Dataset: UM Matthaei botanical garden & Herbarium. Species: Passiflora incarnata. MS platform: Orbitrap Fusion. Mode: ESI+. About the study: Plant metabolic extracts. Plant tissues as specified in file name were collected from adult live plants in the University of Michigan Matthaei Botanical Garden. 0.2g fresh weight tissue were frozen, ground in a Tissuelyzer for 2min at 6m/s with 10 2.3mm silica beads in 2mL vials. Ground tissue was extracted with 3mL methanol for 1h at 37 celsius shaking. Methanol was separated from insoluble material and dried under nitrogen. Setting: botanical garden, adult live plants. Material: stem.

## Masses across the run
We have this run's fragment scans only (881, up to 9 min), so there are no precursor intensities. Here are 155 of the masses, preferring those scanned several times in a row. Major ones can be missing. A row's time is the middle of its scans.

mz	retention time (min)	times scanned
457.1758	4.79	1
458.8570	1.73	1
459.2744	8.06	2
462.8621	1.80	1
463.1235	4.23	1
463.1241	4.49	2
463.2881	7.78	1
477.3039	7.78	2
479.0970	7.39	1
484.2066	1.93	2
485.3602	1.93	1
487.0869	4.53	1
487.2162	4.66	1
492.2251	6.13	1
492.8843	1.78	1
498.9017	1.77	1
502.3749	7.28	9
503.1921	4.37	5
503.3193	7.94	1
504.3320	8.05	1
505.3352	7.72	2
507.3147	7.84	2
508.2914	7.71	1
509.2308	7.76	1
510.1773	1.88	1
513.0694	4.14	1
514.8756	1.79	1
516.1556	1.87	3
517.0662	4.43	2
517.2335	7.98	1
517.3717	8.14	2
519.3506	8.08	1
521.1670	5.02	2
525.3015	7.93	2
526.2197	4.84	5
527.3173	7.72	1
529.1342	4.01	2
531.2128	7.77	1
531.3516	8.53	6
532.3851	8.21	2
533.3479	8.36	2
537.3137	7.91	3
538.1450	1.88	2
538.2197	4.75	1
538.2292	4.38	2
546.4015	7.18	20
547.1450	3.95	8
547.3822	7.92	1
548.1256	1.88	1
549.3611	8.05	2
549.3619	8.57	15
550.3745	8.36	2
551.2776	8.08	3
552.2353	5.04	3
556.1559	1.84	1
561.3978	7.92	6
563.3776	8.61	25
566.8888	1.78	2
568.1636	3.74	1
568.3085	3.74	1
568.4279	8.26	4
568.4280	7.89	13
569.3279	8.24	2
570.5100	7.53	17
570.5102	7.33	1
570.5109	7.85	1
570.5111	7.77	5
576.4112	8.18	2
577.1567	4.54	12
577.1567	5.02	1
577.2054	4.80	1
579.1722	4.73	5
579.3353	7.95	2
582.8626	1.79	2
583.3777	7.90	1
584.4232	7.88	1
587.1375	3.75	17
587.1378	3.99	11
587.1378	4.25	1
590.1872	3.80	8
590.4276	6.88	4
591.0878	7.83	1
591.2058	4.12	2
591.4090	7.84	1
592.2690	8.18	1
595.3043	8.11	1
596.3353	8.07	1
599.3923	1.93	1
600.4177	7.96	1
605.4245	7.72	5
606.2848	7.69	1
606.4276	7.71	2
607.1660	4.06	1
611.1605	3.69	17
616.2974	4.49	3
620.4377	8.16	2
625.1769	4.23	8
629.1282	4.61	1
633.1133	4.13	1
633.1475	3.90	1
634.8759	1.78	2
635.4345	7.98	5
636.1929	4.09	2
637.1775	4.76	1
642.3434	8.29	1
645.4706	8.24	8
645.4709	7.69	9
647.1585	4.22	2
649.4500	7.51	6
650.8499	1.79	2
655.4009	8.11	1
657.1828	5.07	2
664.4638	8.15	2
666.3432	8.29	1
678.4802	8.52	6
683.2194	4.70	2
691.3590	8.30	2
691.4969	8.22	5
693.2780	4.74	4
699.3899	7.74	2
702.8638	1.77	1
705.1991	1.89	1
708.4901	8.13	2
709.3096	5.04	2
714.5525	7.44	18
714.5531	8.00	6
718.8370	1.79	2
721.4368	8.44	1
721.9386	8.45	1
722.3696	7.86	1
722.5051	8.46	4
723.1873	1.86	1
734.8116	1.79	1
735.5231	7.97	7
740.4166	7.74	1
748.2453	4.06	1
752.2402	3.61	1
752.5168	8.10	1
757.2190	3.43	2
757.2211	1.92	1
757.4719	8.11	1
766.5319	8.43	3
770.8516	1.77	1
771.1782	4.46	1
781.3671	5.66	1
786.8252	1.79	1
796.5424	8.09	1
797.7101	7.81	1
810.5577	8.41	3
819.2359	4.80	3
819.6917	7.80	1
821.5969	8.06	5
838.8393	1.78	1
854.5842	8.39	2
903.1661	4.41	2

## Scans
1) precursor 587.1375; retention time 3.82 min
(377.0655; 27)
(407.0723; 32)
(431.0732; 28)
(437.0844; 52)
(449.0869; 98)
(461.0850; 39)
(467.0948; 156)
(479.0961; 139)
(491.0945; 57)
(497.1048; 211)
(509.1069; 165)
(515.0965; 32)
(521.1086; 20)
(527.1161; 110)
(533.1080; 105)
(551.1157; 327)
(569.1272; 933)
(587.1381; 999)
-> Formula C26H28O14, ion [M+Na]+. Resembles Schaftoside (O=c1cc(-c2ccc(O)cc2)oc2c(C3OCC(O)C(O)C3O)c(O)c(C3OC(CO)C(O)C(O)C3O)c(O)c12) but not peak for peak; possibly an isomer. Ambiguous: Isoschaftoside (O=c1cc(-c2ccc(O)cc2)oc2c(C3OC(CO)C(O)C(O)C3O)c(O)c(C3OCC(O)C(O)C3O)c(O)c12) fits too.
Peak formulas, by exact mass:
  377.0655 = C19H14NaO7+
  407.0723 = C20H16NaO8+ (loss of C6H12O6)
  437.0844 = C21H18NaO9+ (loss of C5H10O5)
  467.0948 = C22H20NaO10+ (loss of C4H8O4)
  497.1048 = C23H22NaO11+ (loss of C3H6O3)
  527.1161 = C24H24NaO12+ (loss of C2H4O2)
  569.1272 = C26H26NaO13+ (loss of H2O)
  587.1381 = C26H28NaO14+ precursor

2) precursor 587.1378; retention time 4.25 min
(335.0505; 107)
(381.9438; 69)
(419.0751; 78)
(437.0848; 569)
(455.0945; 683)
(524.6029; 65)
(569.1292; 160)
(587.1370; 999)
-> Likely Isovitexin 2''-O-arabinoside, O=c1cc(-c2ccc(O)cc2)oc2cc(O)c(C3OC(CO)C(O)C(O)C3OC3OCC(O)C(O)C3O)c(O)c12 or a close isomer (C26H28O14, [M+Na]+). (p = 0.83).
Peak formulas, by exact mass:
  437.0848 = C21H18NaO9+ (loss of C5H10O5)
  455.0945 = C21H20NaO10+ (loss of C5H8O4)
  569.1292 = C26H26NaO13+ (loss of H2O)
  587.1370 = C26H28NaO14+ precursor
Structure candidates for C26H28O14 [M+Na]+, most likely first:
  Isovitexin 2''-O-arabinoside, O=c1cc(-c2ccc(O)cc2)oc2cc(O)c(C3OC(CO)C(O)C(O)C3OC3OCC(O)C(O)C3O)c(O)c12: 0.06
  O=c1cc(-c2ccc(O)cc2)oc2c(C3OC(CO)C(O)C(O)C3OC3OC(CO)C(O)C3O)c(O)cc(O)c12: 0.05
  not listed: 0.89

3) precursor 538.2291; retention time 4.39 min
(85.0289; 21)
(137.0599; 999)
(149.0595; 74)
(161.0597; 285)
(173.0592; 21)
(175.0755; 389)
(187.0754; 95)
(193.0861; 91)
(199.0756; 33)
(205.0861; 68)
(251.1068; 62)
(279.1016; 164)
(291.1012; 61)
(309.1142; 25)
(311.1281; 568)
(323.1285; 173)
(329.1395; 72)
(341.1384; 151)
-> [M+NH4]+ of C26H32O11. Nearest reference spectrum Dehydrodiconiferyl alcohol 4-O-beta-D-glucopyranoside, COc1cc(C2Oc3c(OC)cc(C=CCO)cc3C2CO)ccc1OC1OC(CO)C(O)C(O)C1O; the fit is partial, so an isomer is as likely.
Peak formulas, by exact mass:
  85.0289 = C4H5O2+
  137.0599 = C8H9O2+
  149.0595 = C9H9O2+
  161.0597 = C10H9O2+
  173.0592 = C11H9O2+
  175.0755 = C11H11O2+
  187.0754 = C12H11O2+
  193.0861 = C11H13O3+
  199.0756 = C13H11O2+
  205.0861 = C12H13O3+
  251.1068 = C17H15O2+
  279.1016 = C18H15O3+
  291.1012 = C19H15O3+
  311.1281 = C19H19O4+
  329.1395 = C19H21O5+
  341.1384 = C20H21O5+ (loss of C6H15NO6)

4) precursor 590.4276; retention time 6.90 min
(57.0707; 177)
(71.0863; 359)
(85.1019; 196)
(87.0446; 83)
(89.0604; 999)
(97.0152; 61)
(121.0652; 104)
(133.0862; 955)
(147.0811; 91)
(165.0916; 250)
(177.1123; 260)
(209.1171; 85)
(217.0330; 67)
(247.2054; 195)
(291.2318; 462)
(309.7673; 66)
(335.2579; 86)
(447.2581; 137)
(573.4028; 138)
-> [M+NH4]+ of C31H56O9; a weak lead is CCCCCCCCCc1ccc(OCCOCCOCCOCCOCCOCCOCCOCCO)cc1 or something close to it. (p = 0.53).
Peak formulas, by exact mass:
  57.0707 = C4H9+
  71.0863 = C5H11+
  85.1019 = C6H13+
  87.0446 = C4H7O2+
  121.0652 = C8H9O+
  147.0811 = C10H11O+
  165.0916 = C10H13O2+
  209.1171 = C12H17O3+
  247.2054 = C17H27O+
  291.2318 = C19H31O2+
  447.2581 = C22H39O9+ (loss of C9H21N)
  573.4028 = C31H57O9+ (loss of NH3)
Structure candidates for C31H56O9 [M+NH4]+, most likely first:
  CCCCCCCCCc1ccc(OCCOCCOCCOCCOCCOCCOCCOCCO)cc1: 0.42
  CCCCCCC(C)(C)c1ccc(OCCOCCOCCOCCOCCOCCOCCOCCO)cc1: 0.07
  CCC(C)CCC(CC)c1ccc(OCCOCCOCCOCCOCCOCCOCCOCCO)cc1: 0.03
  not listed: 0.48

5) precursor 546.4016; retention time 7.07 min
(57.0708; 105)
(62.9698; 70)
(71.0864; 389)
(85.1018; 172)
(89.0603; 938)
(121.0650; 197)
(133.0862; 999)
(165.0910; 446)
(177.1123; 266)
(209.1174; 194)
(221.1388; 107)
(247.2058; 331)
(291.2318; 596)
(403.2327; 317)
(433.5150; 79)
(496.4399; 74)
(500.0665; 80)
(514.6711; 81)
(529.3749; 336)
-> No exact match. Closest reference: Nonoxynol-9, CCCCCCCCCc1ccc(OCCOCCOCCOCCOCCOCCOCCOCCOCCO)cc1 ([M+NH4]+ 634.4525), shifted by -88.0524 (-C4H8O2). Formula C29H52O8, [M+NH4]+. The link is tentative.
Peak formulas, by exact mass:
  57.0708 = C4H9+
  71.0864 = C5H11+
  85.1018 = C6H13+
  121.0650 = C8H9O+
  165.0910 = C10H13O2+
  209.1174 = C12H17O3+
  247.2058 = C17H27O+
  291.2318 = C19H31O2+
  403.2327 = C20H35O8+ (loss of C9H21N)
  529.3749 = C29H53O8+ (loss of NH3)

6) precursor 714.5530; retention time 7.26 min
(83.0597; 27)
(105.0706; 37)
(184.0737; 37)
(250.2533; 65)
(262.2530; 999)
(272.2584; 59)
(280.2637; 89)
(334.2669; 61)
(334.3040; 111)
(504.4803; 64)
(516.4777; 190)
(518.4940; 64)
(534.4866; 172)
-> C40H76NO9+; most likely C40H75NO9 as [M+H]+. No structure assigned. (p = 0.97).
Peak formulas, by exact mass:
  250.2533 = C17H32N+
  262.2530 = C18H32N+
  272.2584 = C16H34NO2+
  280.2637 = C18H34NO+
  504.4803 = C33H62NO2+
  516.4777 = C34H62NO2+ (loss of C6H14O7)
  518.4940 = C34H64NO2+ (loss of C6H12O7)
  534.4866 = C34H64NO3+ (loss of C6H12O6)

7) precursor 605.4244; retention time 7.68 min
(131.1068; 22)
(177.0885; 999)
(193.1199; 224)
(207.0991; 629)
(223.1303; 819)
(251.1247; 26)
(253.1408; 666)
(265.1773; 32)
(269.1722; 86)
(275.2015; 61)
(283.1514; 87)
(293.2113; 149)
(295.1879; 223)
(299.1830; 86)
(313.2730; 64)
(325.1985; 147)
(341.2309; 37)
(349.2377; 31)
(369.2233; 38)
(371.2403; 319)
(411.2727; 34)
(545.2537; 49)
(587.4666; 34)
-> [M+Na]+ of C30H62O10; a weak lead is Polidocanol, CCCCCCCCCCCCOCCOCCOCCOCCOCCOCCOCCOCCOCCO or something close to it. Another ion of the same compound would help confirm this. (p = 0.52).
Peak formulas, by exact mass:
  269.1722 = C13H26NaO4+
  275.2015 = C18H27O2+
  293.2113 = C18H29O3+
  299.1830 = C14H28NaO5+
  313.2730 = C19H37O3+
  371.2403 = C18H36NaO6+

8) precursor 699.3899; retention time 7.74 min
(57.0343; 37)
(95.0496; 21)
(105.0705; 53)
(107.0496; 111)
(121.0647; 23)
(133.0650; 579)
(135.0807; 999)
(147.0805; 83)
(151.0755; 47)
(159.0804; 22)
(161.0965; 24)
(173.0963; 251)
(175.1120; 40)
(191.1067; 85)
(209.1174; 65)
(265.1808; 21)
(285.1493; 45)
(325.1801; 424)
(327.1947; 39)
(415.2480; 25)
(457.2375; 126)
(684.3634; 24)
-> [M+H]+ of C43H54O8; a weak lead is CCCCOCC(O)COc1ccc(C(C)(C)c2ccc(OCC(O)COc3ccc(C(C)(C)c4ccc(OCC5CO5)cc4)cc3)cc2)cc1 or something close to it. (p = 0.52).
Peak formulas, by exact mass:
  105.0705 = C8H9+
  107.0496 = C7H7O+
  133.0650 = C9H9O+
  135.0807 = C9H11O+
  147.0805 = C10H11O+
  151.0755 = C9H11O2+
  173.0963 = C12H13O+
  191.1067 = C12H15O2+
  209.1174 = C12H17O3+
  285.1493 = C18H21O3+
  325.1801 = C21H25O3+
  457.2375 = C30H33O4+
Structure candidates for C43H54O8 [M+H]+, most likely first:
  CCCCOCC(O)COc1ccc(C(C)(C)c2ccc(OCC(O)COc3ccc(C(C)(C)c4ccc(OCC5CO5)cc4)cc3)cc2)cc1: 0.40
  CC(C)COCC(O)COc1ccc(C(C)(C)c2ccc(OCC(O)COc3ccc(C(C)(C)c4ccc(OCC5CO5)cc4)cc3)cc2)cc1: 0.12
  not listed: 0.48

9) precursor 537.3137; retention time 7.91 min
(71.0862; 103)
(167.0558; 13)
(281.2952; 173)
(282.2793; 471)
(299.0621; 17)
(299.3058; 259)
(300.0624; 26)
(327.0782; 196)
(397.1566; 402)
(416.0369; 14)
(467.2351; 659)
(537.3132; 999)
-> Tentatively tris[4-(2-methylbutan-2-yl)phenyl] phosphate, CCC(C)(C)c1ccc(OP(=O)(Oc2ccc(C(C)(C)CC)cc2)Oc2ccc(C(C)(C)CC)cc2)cc1 (C33H45O4P, [M+H]+). (p = 0.54).
Peak formulas, by exact mass:
  71.0862 = C5H11+
  327.0782 = C18H16O4P+
  397.1566 = C23H26O4P+ (loss of C10H20)
  467.2351 = C28H36O4P+ (loss of C5H10)
  537.3132 = C33H46O4P+ precursor
Structure candidates for C33H45O4P [M+H]+, most likely first:
  tris[4-(2-methylbutan-2-yl)phenyl] phosphate, CCC(C)(C)c1ccc(OP(=O)(Oc2ccc(C(C)(C)CC)cc2)Oc2ccc(C(C)(C)CC)cc2)cc1: 0.54
  not listed: 0.46

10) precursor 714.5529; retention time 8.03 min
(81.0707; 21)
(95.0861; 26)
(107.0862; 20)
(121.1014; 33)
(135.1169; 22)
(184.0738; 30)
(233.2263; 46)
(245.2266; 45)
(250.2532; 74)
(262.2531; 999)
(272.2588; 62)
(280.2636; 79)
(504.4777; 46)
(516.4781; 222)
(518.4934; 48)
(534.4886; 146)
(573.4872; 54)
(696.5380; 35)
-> Tentatively the lipid HexCer 34:2;O3 (C40H75NO9, [M+H]+). (p = 0.63).
Peak formulas, by exact mass:
  233.2263 = C17H29+
  245.2266 = C18H29+
  250.2532 = C17H32N+
  262.2531 = C18H32N+
  272.2588 = C16H34NO2+
  280.2636 = C18H34NO+
  504.4777 = C33H62NO2+
  516.4781 = C34H62NO2+ (loss of C6H14O7)
  518.4934 = C34H64NO2+ (loss of C6H12O7)
  534.4886 = C34H64NO3+ (loss of C6H12O6)
  573.4872 = C37H65O4+

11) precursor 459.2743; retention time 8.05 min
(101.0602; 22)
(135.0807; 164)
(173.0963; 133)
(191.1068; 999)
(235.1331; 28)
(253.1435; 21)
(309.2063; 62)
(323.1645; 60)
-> [M+H]+ of C27H38O6, probably CCCCOCCOCC(O)COc1ccc(C(C)(C)c2ccc(OCC3CO3)cc2)cc1. (p = 0.71).
Peak formulas, by exact mass:
  135.0807 = C9H11O+
  173.0963 = C12H13O+
  191.1068 = C12H15O2+
  309.2063 = C18H29O4+ (loss of C9H10O2)
Structure candidates for C27H38O6 [M+H]+, most likely first:
  CCCCOCCOCC(O)COc1ccc(C(C)(C)c2ccc(OCC3CO3)cc2)cc1: 0.71
  not listed: 0.29

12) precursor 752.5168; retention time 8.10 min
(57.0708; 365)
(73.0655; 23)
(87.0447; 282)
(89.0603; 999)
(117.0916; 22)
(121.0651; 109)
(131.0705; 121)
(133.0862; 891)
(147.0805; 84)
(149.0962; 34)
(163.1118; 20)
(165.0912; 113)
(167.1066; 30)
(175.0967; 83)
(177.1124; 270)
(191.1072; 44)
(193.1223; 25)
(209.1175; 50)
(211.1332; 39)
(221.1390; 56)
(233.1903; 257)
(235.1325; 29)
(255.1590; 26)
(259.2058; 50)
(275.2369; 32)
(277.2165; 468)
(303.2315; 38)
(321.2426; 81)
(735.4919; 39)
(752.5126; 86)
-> [M+NH4]+ of C38H70O13, probably CC(C)(C)CC(C)(C)c1ccc(OCCOCCOCCOCCOCCOCCOCCOCCOCCOCCOCCOCCO)cc1. (p = 0.74).
Peak formulas, by exact mass:
  57.0708 = C4H9+
  87.0447 = C4H7O2+
  89.0603 = C4H9O2+
  121.0651 = C8H9O+
  131.0705 = C6H11O3+
  133.0862 = C6H13O3+
  147.0805 = C10H11O+
  165.0912 = C10H13O2+
  175.0967 = C8H15O4+
  177.1124 = C8H17O4+
  191.1072 = C12H15O2+
  209.1175 = C12H17O3+
  221.1390 = C10H21O5+
  233.1903 = C16H25O+
  259.2058 = C18H27O+
  277.2165 = C18H29O2+
  321.2426 = C20H33O3+
  752.5126 = C38H74NO13+ precursor
Structure candidates for C38H70O13 [M+NH4]+, most likely first:
  CC(C)(C)CC(C)(C)c1ccc(OCCOCCOCCOCCOCCOCCOCCOCCOCCOCCOCCOCCO)cc1: 0.74
  CCCCCCCCc1ccc(OCCOCCOCCOCCOCCOCCOCCOCCOCCOCCOCCOCCO)cc1: 0.04
  not listed: 0.22

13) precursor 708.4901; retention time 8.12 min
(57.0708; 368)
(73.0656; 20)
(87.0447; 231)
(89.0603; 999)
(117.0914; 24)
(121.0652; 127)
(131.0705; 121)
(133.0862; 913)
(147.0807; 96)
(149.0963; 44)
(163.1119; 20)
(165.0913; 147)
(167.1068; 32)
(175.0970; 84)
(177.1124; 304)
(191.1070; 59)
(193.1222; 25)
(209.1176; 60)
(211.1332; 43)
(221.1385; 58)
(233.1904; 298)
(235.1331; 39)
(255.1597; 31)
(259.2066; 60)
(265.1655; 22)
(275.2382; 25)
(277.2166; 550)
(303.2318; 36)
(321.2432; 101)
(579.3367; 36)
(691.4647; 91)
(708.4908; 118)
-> Tentatively Octoxynol-11, CC(C)(C)CC(C)(C)c1ccc(OCCOCCOCCOCCOCCOCCOCCOCCOCCOCCOCCO)cc1 (C36H66O12, [M+NH4]+). (p = 0.57).
Peak formulas, by exact mass:
  57.0708 = C4H9+
  87.0447 = C4H7O2+
  89.0603 = C4H9O2+
  121.0652 = C8H9O+
  131.0705 = C6H11O3+
  133.0862 = C6H13O3+
  147.0807 = C10H11O+
  149.0963 = C10H13O+
  165.0913 = C10H13O2+
  175.0970 = C8H15O4+
  177.1124 = C8H17O4+
  191.1070 = C12H15O2+
  209.1176 = C12H17O3+
  211.1332 = C12H19O3+
  221.1385 = C10H21O5+
  233.1904 = C16H25O+
  259.2066 = C18H27O+
  277.2166 = C18H29O2+
  321.2432 = C20H33O3+
  691.4647 = C36H67O12+ (loss of NH3)
  708.4908 = C36H70NO12+ precursor
Structure candidates for C36H66O12 [M+NH4]+, most likely first:
  Octoxynol-11, CC(C)(C)CC(C)(C)c1ccc(OCCOCCOCCOCCOCCOCCOCCOCCOCCOCCOCCO)cc1: 0.57
  CCCCCCCCc1ccc(OCCOCCOCCOCCOCCOCCOCCOCCOCCOCCOCCO)cc1: 0.08
  not listed: 0.35

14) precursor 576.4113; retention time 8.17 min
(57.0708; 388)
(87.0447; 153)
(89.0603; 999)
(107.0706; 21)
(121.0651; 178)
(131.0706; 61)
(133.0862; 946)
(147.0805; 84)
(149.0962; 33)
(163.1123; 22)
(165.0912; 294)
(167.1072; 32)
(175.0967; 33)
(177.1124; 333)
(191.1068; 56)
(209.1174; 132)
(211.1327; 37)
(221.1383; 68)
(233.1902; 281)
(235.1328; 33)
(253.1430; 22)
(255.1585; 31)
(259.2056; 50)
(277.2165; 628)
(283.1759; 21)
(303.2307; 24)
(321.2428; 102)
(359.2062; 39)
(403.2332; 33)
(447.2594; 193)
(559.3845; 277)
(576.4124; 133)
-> Tentatively Anapoe-X-114, CC(C)(C)CC(C)(C)c1ccc(OCCOCCOCCOCCOCCOCCOCCOCCO)cc1 (C30H54O9, [M+NH4]+). (p = 0.54).
Peak formulas, by exact mass:
  57.0708 = C4H9+
  87.0447 = C4H7O2+
  89.0603 = C4H9O2+
  121.0651 = C8H9O+
  131.0706 = C6H11O3+
  133.0862 = C6H13O3+
  147.0805 = C10H11O+
  165.0912 = C10H13O2+
  177.1124 = C8H17O4+
  191.1068 = C12H15O2+
  209.1174 = C12H17O3+
  221.1383 = C10H21O5+
  233.1902 = C16H25O+
  259.2056 = C18H27O+
  277.2165 = C18H29O2+
  447.2594 = C22H39O9+ (loss of C8H19N)
  559.3845 = C30H55O9+ (loss of NH3)
  576.4124 = C30H58NO9+ precursor
Structure candidates for C30H54O9 [M+NH4]+, most likely first:
  Anapoe-X-114, CC(C)(C)CC(C)(C)c1ccc(OCCOCCOCCOCCOCCOCCOCCOCCO)cc1: 0.54
  CCCCCCCCc1ccc(OCCOCCOCCOCCOCCOCCOCCOCCO)cc1: 0.11
  not listed: 0.35

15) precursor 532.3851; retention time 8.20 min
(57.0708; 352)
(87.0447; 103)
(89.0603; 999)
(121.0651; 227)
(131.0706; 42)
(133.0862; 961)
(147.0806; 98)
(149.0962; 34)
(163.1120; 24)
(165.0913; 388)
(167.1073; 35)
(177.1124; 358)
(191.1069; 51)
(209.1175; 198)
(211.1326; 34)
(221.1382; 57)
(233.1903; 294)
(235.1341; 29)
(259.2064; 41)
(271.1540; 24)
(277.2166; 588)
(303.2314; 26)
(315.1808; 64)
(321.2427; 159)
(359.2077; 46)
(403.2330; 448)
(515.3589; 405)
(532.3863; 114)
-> [M+NH4]+ of C28H50O8, probably CC(C)(C)CC(C)(C)c1ccc(OCCOCCOCCOCCOCCOCCOCCO)cc1. (p = 0.79).
Peak formulas, by exact mass:
  57.0708 = C4H9+
  87.0447 = C4H7O2+
  121.0651 = C8H9O+
  131.0706 = C6H11O3+
  147.0806 = C10H11O+
  165.0913 = C10H13O2+
  191.1069 = C12H15O2+
  209.1175 = C12H17O3+
  233.1903 = C16H25O+
  259.2064 = C18H27O+
  277.2166 = C18H29O2+
  315.1808 = C16H27O6+
  359.2077 = C18H31O7+ (loss of C10H23NO)
  403.2330 = C20H35O8+ (loss of C8H19N)
  515.3589 = C28H51O8+ (loss of NH3)
  532.3863 = C28H54NO8+ precursor
Structure candidates for C28H50O8 [M+NH4]+, most likely first:
  CC(C)(C)CC(C)(C)c1ccc(OCCOCCOCCOCCOCCOCCOCCO)cc1: 0.79
  not listed: 0.21

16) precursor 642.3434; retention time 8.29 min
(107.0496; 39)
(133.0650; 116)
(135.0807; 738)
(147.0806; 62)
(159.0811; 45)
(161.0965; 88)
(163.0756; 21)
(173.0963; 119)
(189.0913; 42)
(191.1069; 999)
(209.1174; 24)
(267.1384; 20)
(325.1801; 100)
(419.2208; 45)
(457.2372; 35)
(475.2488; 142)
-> [M+NH4]+ of C39H44O7, probably CC(C)(c1ccc(OCC(O)COc2ccc(C(C)(C)c3ccc(OCC4CO4)cc3)cc2)cc1)c1ccc(OCC2CO2)cc1. (p = 0.70). Likely class: Benzene and substituted derivatives.
Peak formulas, by exact mass:
  133.0650 = C9H9O+
  135.0807 = C9H11O+
  147.0806 = C10H11O+
  159.0811 = C11H11O+
  161.0965 = C11H13O+
  173.0963 = C12H13O+
  189.0913 = C12H13O2+
  191.1069 = C12H15O2+
  325.1801 = C21H25O3+
  419.2208 = C27H31O4+
  475.2488 = C30H35O5+ (loss of C9H13NO2)
Structure candidates for C39H44O7 [M+NH4]+, most likely first:
  CC(C)(c1ccc(OCC(O)COc2ccc(C(C)(C)c3ccc(OCC4CO4)cc3)cc2)cc1)c1ccc(OCC2CO2)cc1: 0.70
  not listed: 0.30

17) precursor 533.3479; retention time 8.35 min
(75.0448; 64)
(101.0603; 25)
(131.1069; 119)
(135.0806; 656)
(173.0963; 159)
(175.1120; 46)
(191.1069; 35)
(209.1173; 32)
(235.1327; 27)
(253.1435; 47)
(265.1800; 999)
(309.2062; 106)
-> [M+H]+ of C31H48O7, probably CCCCOCCOCC(O)COc1ccc(C(C)(C)c2ccc(OCC(O)COCCCC)cc2)cc1. (p = 0.74).
Peak formulas, by exact mass:
  75.0448 = C3H7O2+
  131.1069 = C7H15O2+
  135.0806 = C9H11O+
  173.0963 = C12H13O+
  175.1120 = C12H15O+
  253.1435 = C14H21O4+
  265.1800 = C16H25O3+
  309.2062 = C18H29O4+
Structure candidates for C31H48O7 [M+H]+, most likely first:
  CCCCOCCOCC(O)COc1ccc(C(C)(C)c2ccc(OCC(O)COCCCC)cc2)cc1: 0.74
  not listed: 0.26

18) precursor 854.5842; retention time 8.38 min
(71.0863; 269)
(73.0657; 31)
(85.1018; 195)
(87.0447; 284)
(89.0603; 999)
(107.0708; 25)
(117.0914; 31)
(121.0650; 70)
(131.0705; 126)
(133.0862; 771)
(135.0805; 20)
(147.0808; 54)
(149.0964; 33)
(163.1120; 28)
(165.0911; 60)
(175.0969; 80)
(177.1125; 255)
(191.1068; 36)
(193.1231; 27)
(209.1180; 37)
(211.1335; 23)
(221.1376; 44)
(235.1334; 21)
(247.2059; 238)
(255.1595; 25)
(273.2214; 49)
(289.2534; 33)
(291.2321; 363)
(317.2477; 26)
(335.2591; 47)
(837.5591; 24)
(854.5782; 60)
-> [M+NH4]+ of C43H80O15; a weak lead is CCCCCCCCCc1ccc(OCCOCCOCCOCCOCCOCCOCCOCCOCCOCCOCCOCCOCCOCCO)cc1 or something close to it. (p = 0.52).
Peak formulas, by exact mass:
  71.0863 = C5H11+
  85.1018 = C6H13+
  87.0447 = C4H7O2+
  89.0603 = C4H9O2+
  121.0650 = C8H9O+
  131.0705 = C6H11O3+
  133.0862 = C6H13O3+
  147.0808 = C10H11O+
  165.0911 = C10H13O2+
  175.0969 = C8H15O4+
  177.1125 = C8H17O4+
  221.1376 = C10H21O5+
  247.2059 = C17H27O+
  273.2214 = C19H29O+
  291.2321 = C19H31O2+
  335.2591 = C21H35O3+
  854.5782 = C43H84NO15+ precursor
Structure candidates for C43H80O15 [M+NH4]+, most likely first:
  CCCCCCCCCc1ccc(OCCOCCOCCOCCOCCOCCOCCOCCOCCOCCOCCOCCOCCOCCO)cc1: 0.33
  CCC(C)CCC(CC)c1ccc(OCCOCCOCCOCCOCCOCCOCCOCCOCCOCCOCCOCCOCCOCCO)cc1: 0.06
  CCCCCCC(C)(C)c1ccc(OCCOCCOCCOCCOCCOCCOCCOCCOCCOCCOCCOCCOCCOCCO)cc1: 0.04
  not listed: 0.57

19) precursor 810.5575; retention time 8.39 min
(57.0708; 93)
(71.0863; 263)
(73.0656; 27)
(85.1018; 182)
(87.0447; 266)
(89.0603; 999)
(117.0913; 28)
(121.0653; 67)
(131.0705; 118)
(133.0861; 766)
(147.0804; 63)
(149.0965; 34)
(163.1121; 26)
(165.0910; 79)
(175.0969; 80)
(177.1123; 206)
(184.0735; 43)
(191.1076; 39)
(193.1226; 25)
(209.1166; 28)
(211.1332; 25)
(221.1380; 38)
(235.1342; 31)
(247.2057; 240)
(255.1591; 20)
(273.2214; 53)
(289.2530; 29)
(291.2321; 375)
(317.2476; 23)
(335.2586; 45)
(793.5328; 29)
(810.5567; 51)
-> [M+NH4]+ of C41H76O14; a weak lead is CCCCCCCCCc1ccc(OCCOCCOCCOCCOCCOCCOCCOCCOCCOCCOCCOCCOCCO)cc1 or something close to it. (p = 0.52).
Peak formulas, by exact mass:
  57.0708 = C4H9+
  71.0863 = C5H11+
  85.1018 = C6H13+
  87.0447 = C4H7O2+
  89.0603 = C4H9O2+
  121.0653 = C8H9O+
  131.0705 = C6H11O3+
  133.0861 = C6H13O3+
  147.0804 = C10H11O+
  165.0910 = C10H13O2+
  175.0969 = C8H15O4+
  177.1123 = C8H17O4+
  247.2057 = C17H27O+
  273.2214 = C19H29O+
  291.2321 = C19H31O2+
  335.2586 = C21H35O3+
  810.5567 = C41H80NO14+ precursor
Structure candidates for C41H76O14 [M+NH4]+, most likely first:
  CCCCCCCCCc1ccc(OCCOCCOCCOCCOCCOCCOCCOCCOCCOCCOCCOCCOCCO)cc1: 0.23
  CCCCCCC(C)(C)c1ccc(OCCOCCOCCOCCOCCOCCOCCOCCOCCOCCOCCOCCOCCO)cc1: 0.05
  CCC(C)CCC(CC)c1ccc(OCCOCCOCCOCCOCCOCCOCCOCCOCCOCCOCCOCCOCCO)cc1: 0.05
  CCCCCC(C)(CC)c1ccc(OCCOCCOCCOCCOCCOCCOCCOCCOCCOCCOCCOCCOCCO)cc1: 0.03
  not listed: 0.64

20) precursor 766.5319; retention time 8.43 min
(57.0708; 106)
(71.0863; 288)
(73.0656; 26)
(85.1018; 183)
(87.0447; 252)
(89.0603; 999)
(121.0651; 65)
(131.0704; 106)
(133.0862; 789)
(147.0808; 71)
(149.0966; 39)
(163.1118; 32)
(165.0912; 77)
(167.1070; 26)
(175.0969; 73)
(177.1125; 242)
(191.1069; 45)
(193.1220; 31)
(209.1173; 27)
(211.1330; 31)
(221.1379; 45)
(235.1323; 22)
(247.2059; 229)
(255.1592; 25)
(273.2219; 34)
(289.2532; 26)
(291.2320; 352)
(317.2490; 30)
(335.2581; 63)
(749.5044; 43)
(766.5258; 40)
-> [M+NH4]+ of C39H72O13; a weak lead is CCCCCCCCCc1ccc(OCCOCCOCCOCCOCCOCCOCCOCCOCCOCCOCCOCCO)cc1 or something close to it. (p = 0.52).
Peak formulas, by exact mass:
  57.0708 = C4H9+
  71.0863 = C5H11+
  85.1018 = C6H13+
  87.0447 = C4H7O2+
  89.0603 = C4H9O2+
  121.0651 = C8H9O+
  131.0704 = C6H11O3+
  133.0862 = C6H13O3+
  147.0808 = C10H11O+
  165.0912 = C10H13O2+
  175.0969 = C8H15O4+
  177.1125 = C8H17O4+
  191.1069 = C12H15O2+
  221.1379 = C10H21O5+
  247.2059 = C17H27O+
  291.2320 = C19H31O2+
  335.2581 = C21H35O3+
  749.5044 = C39H73O13+ (loss of NH3)
  766.5258 = C39H76NO13+ precursor
Structure candidates for C39H72O13 [M+NH4]+, most likely first:
  CCCCCCCCCc1ccc(OCCOCCOCCOCCOCCOCCOCCOCCOCCOCCOCCOCCO)cc1: 0.33
  CCCCCCC(C)(C)c1ccc(OCCOCCOCCOCCOCCOCCOCCOCCOCCOCCOCCOCCO)cc1: 0.04
  not listed: 0.63

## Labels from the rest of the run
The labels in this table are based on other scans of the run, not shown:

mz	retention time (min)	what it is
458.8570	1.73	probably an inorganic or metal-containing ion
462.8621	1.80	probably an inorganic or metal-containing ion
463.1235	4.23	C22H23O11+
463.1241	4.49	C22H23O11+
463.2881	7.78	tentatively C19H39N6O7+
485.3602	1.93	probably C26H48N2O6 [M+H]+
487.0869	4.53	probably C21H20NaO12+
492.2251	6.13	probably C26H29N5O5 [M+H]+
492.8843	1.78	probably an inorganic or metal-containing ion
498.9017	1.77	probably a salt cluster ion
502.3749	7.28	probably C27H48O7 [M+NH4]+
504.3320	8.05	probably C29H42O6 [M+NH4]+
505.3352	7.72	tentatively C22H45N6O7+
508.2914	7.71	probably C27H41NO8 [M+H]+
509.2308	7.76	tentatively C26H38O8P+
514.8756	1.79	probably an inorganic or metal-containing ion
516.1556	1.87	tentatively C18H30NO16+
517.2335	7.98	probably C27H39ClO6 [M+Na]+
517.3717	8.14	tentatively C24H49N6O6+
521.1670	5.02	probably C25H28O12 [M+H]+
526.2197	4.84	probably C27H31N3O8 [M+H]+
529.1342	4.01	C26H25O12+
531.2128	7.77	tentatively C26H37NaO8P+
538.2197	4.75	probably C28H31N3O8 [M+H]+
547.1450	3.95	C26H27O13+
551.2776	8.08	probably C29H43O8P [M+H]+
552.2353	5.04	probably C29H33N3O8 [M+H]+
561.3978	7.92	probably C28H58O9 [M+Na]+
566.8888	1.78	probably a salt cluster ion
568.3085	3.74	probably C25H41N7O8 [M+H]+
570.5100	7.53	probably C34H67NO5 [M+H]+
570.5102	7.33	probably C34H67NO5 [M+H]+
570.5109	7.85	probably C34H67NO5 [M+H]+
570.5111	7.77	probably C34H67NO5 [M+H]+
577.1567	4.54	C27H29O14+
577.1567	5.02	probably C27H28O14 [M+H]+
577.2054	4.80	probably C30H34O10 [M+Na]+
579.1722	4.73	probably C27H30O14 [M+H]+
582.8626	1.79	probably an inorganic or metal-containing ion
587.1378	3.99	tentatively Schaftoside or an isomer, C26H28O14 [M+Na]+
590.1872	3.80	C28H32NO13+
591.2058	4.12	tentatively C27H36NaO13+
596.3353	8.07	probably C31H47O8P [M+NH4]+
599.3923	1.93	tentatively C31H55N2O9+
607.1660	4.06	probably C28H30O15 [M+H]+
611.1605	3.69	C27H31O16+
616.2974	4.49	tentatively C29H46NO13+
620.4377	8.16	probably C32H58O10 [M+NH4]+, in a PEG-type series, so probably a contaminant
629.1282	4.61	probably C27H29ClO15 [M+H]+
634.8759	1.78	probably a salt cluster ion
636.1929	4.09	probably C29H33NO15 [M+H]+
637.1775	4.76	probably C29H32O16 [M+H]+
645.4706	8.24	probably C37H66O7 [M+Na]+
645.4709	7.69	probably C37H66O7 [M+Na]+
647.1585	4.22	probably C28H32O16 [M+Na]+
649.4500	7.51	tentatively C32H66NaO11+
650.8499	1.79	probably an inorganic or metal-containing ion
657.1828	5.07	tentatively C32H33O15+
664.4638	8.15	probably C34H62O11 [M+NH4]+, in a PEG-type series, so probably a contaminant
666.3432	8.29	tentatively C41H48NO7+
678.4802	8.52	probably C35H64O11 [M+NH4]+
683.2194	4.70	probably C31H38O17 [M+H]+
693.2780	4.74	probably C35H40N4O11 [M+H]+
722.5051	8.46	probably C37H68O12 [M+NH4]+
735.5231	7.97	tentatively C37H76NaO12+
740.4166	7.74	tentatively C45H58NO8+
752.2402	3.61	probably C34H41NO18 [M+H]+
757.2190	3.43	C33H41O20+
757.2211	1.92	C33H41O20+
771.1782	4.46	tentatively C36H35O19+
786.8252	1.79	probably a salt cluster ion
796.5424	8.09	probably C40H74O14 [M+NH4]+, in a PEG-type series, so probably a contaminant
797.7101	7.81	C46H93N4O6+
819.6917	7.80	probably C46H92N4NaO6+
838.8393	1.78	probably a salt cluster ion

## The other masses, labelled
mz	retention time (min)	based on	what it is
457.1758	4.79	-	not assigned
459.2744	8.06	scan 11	likely CCCCOCCOCC(O)COc1ccc(C(C)(C)c2ccc(OCC3CO3)cc2)cc1, C27H38O6 [M+H]+, usually a lab contaminant
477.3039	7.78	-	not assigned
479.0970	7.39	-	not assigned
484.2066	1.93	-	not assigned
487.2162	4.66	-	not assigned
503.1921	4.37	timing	probably [M+H-H2O]+ of the molecule that gives 538.2292 (C26H32O11)
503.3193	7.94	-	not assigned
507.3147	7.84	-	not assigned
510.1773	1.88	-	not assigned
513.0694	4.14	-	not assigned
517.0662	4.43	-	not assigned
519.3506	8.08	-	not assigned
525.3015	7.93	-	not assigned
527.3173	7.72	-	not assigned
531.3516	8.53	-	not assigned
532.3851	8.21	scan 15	likely CC(C)(C)CC(C)(C)c1ccc(OCCOCCOCCOCCOCCOCCOCCO)cc1, C28H50O8 [M+NH4]+, usually a lab contaminant
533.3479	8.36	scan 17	likely CCCCOCCOCC(O)COc1ccc(C(C)(C)c2ccc(OCC(O)COCCCC)cc2)cc1, C31H48O7 [M+H]+, usually a lab contaminant
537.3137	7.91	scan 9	tentatively tris[4-(2-methylbutan-2-yl)phenyl] phosphate, C33H45O4P [M+H]+, usually a lab contaminant
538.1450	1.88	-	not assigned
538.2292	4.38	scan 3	tentatively Dehydrodiconiferyl alcohol 4-O-beta-D-glucopyranoside or an isomer, C26H32O11 [M+NH4]+
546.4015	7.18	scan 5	probably C29H52O8 [M+NH4]+
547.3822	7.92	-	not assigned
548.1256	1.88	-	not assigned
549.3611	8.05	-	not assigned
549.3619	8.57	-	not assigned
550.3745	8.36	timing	probably [M+NH4]+ of the molecule that gives 533.3479 (C31H48O7), usually a lab contaminant
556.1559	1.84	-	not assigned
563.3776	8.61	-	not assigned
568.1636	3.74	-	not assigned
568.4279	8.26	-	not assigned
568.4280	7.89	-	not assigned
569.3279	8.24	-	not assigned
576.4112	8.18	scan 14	tentatively Anapoe-X-114, C30H54O9 [M+NH4]+, usually a lab contaminant
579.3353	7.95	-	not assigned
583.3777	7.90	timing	probably [M+2Na-H]+ of the molecule that gives 561.3978 (C28H58O9)
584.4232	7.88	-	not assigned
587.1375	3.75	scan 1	tentatively Schaftoside or an isomer, C26H28O14 [M+Na]+
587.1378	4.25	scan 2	likely Isovitexin 2''-O-arabinoside or an isomer, C26H28O14 [M+Na]+
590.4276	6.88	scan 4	tentatively CCCCCCCCCc1ccc(OCCOCCOCCOCCOCCOCCOCCOCCO)cc1 or an isomer, C31H56O9 [M+NH4]+, usually a lab contaminant
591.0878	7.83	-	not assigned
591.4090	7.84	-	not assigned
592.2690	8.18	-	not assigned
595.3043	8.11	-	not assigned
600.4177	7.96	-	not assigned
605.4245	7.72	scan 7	tentatively Polidocanol or an isomer, C30H62O10 [M+Na]+, usually a lab contaminant
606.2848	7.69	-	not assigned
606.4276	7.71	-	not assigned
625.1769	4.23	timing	probably [M+H]+ of the molecule that gives 647.1585 (C28H32O16)
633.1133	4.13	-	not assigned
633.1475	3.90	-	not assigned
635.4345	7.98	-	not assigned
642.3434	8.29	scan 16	likely CC(C)(c1ccc(OCC(O)COc2ccc(C(C)(C)c3ccc(OCC4CO4)cc3)cc2)cc1)c1ccc(OCC2CO2)cc1, C39H44O7 [M+NH4]+, usually a lab contaminant
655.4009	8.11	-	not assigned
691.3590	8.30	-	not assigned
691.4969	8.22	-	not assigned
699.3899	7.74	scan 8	tentatively CCCCOCC(O)COc1ccc(C(C)(C)c2ccc(OCC(O)COc3ccc(C(C)(C)c4ccc(OCC5CO5)cc4)cc3)cc2)cc1 or an isomer, C43H54O8 [M+H]+
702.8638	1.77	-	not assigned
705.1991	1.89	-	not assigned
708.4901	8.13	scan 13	tentatively Octoxynol-11, C36H66O12 [M+NH4]+, usually a lab contaminant
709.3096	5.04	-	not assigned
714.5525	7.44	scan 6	probably C40H75NO9 [M+H]+
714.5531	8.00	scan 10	tentatively HexCer 34:2;O3, C40H75NO9 [M+H]+
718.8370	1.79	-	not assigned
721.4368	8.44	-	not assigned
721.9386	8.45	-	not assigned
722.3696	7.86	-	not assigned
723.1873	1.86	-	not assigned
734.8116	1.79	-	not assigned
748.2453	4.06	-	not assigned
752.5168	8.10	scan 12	likely CC(C)(C)CC(C)(C)c1ccc(OCCOCCOCCOCCOCCOCCOCCOCCOCCOCCOCCOCCO)cc1, C38H70O13 [M+NH4]+, usually a lab contaminant
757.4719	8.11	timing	probably [M+Na]+ of the molecule that gives 752.5168 (C38H70O13), usually a lab contaminant
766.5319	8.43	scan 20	tentatively CCCCCCCCCc1ccc(OCCOCCOCCOCCOCCOCCOCCOCCOCCOCCOCCOCCO)cc1 or an isomer, C39H72O13 [M+NH4]+, usually a lab contaminant
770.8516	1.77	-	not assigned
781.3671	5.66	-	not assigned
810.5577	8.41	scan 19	tentatively CCCCCCCCCc1ccc(OCCOCCOCCOCCOCCOCCOCCOCCOCCOCCOCCOCCOCCO)cc1 or an isomer, C41H76O14 [M+NH4]+, usually a lab contaminant
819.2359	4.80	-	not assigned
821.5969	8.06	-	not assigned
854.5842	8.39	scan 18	tentatively CCCCCCCCCc1ccc(OCCOCCOCCOCCOCCOCCOCCOCCOCCOCCOCCOCCOCCOCCO)cc1 or an isomer, C43H80O15 [M+NH4]+, usually a lab contaminant
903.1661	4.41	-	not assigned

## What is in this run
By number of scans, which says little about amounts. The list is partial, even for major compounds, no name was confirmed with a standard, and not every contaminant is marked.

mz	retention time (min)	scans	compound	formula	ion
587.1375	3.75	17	tentatively Schaftoside or an isomer	C26H28O14	[M+Na]+
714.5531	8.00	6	tentatively HexCer 34:2;O3	C40H75NO9	[M+H]+
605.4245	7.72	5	tentatively Polidocanol or an isomer, usually a lab contaminant	C30H62O10	[M+Na]+
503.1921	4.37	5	tentatively Dehydrodiconiferyl alcohol 4-O-beta-D-glucopyranoside or an isomer	C26H32O11	probably [M+H-H2O]+
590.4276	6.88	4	tentatively CCCCCCCCCc1ccc(OCCOCCOCCOCCOCCOCCOCCOCCO)cc1 or an isomer, usually a lab contaminant	C31H56O9	[M+NH4]+
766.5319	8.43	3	tentatively CCCCCCCCCc1ccc(OCCOCCOCCOCCOCCOCCOCCOCCOCCOCCOCCOCCO)cc1 or an isomer, usually a lab contaminant	C39H72O13	[M+NH4]+
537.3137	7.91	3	tentatively tris[4-(2-methylbutan-2-yl)phenyl] phosphate, usually a lab contaminant	C33H45O4P	[M+H]+
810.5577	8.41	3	tentatively CCCCCCCCCc1ccc(OCCOCCOCCOCCOCCOCCOCCOCCOCCOCCOCCOCCOCCO)cc1 or an isomer, usually a lab contaminant	C41H76O14	[M+NH4]+
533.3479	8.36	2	likely CCCCOCCOCC(O)COc1ccc(C(C)(C)c2ccc(OCC(O)COCCCC)cc2)cc1, usually a lab contaminant	C31H48O7	[M+H]+
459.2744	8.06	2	likely CCCCOCCOCC(O)COc1ccc(C(C)(C)c2ccc(OCC3CO3)cc2)cc1, usually a lab contaminant	C27H38O6	[M+H]+
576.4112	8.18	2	tentatively Anapoe-X-114, usually a lab contaminant	C30H54O9	[M+NH4]+
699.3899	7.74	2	tentatively CCCCOCC(O)COc1ccc(C(C)(C)c2ccc(OCC(O)COc3ccc(C(C)(C)c4ccc(OCC5CO5)cc4)cc3)cc2)cc1 or an isomer	C43H54O8	[M+H]+
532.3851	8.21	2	likely CC(C)(C)CC(C)(C)c1ccc(OCCOCCOCCOCCOCCOCCOCCO)cc1, usually a lab contaminant	C28H50O8	[M+NH4]+
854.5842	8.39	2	tentatively CCCCCCCCCc1ccc(OCCOCCOCCOCCOCCOCCOCCOCCOCCOCCOCCOCCOCCOCCO)cc1 or an isomer, usually a lab contaminant	C43H80O15	[M+NH4]+
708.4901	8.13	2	tentatively Octoxynol-11, usually a lab contaminant	C36H66O12	[M+NH4]+
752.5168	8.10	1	likely CC(C)(C)CC(C)(C)c1ccc(OCCOCCOCCOCCOCCOCCOCCOCCOCCOCCOCCOCCO)cc1, usually a lab contaminant	C38H70O13	[M+NH4]+
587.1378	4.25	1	likely Isovitexin 2''-O-arabinoside or an isomer	C26H28O14	[M+Na]+
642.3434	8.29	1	likely CC(C)(c1ccc(OCC(O)COc2ccc(C(C)(C)c3ccc(OCC4CO4)cc3)cc2)cc1)c1ccc(OCC2CO2)cc1, usually a lab contaminant	C39H44O7	[M+NH4]+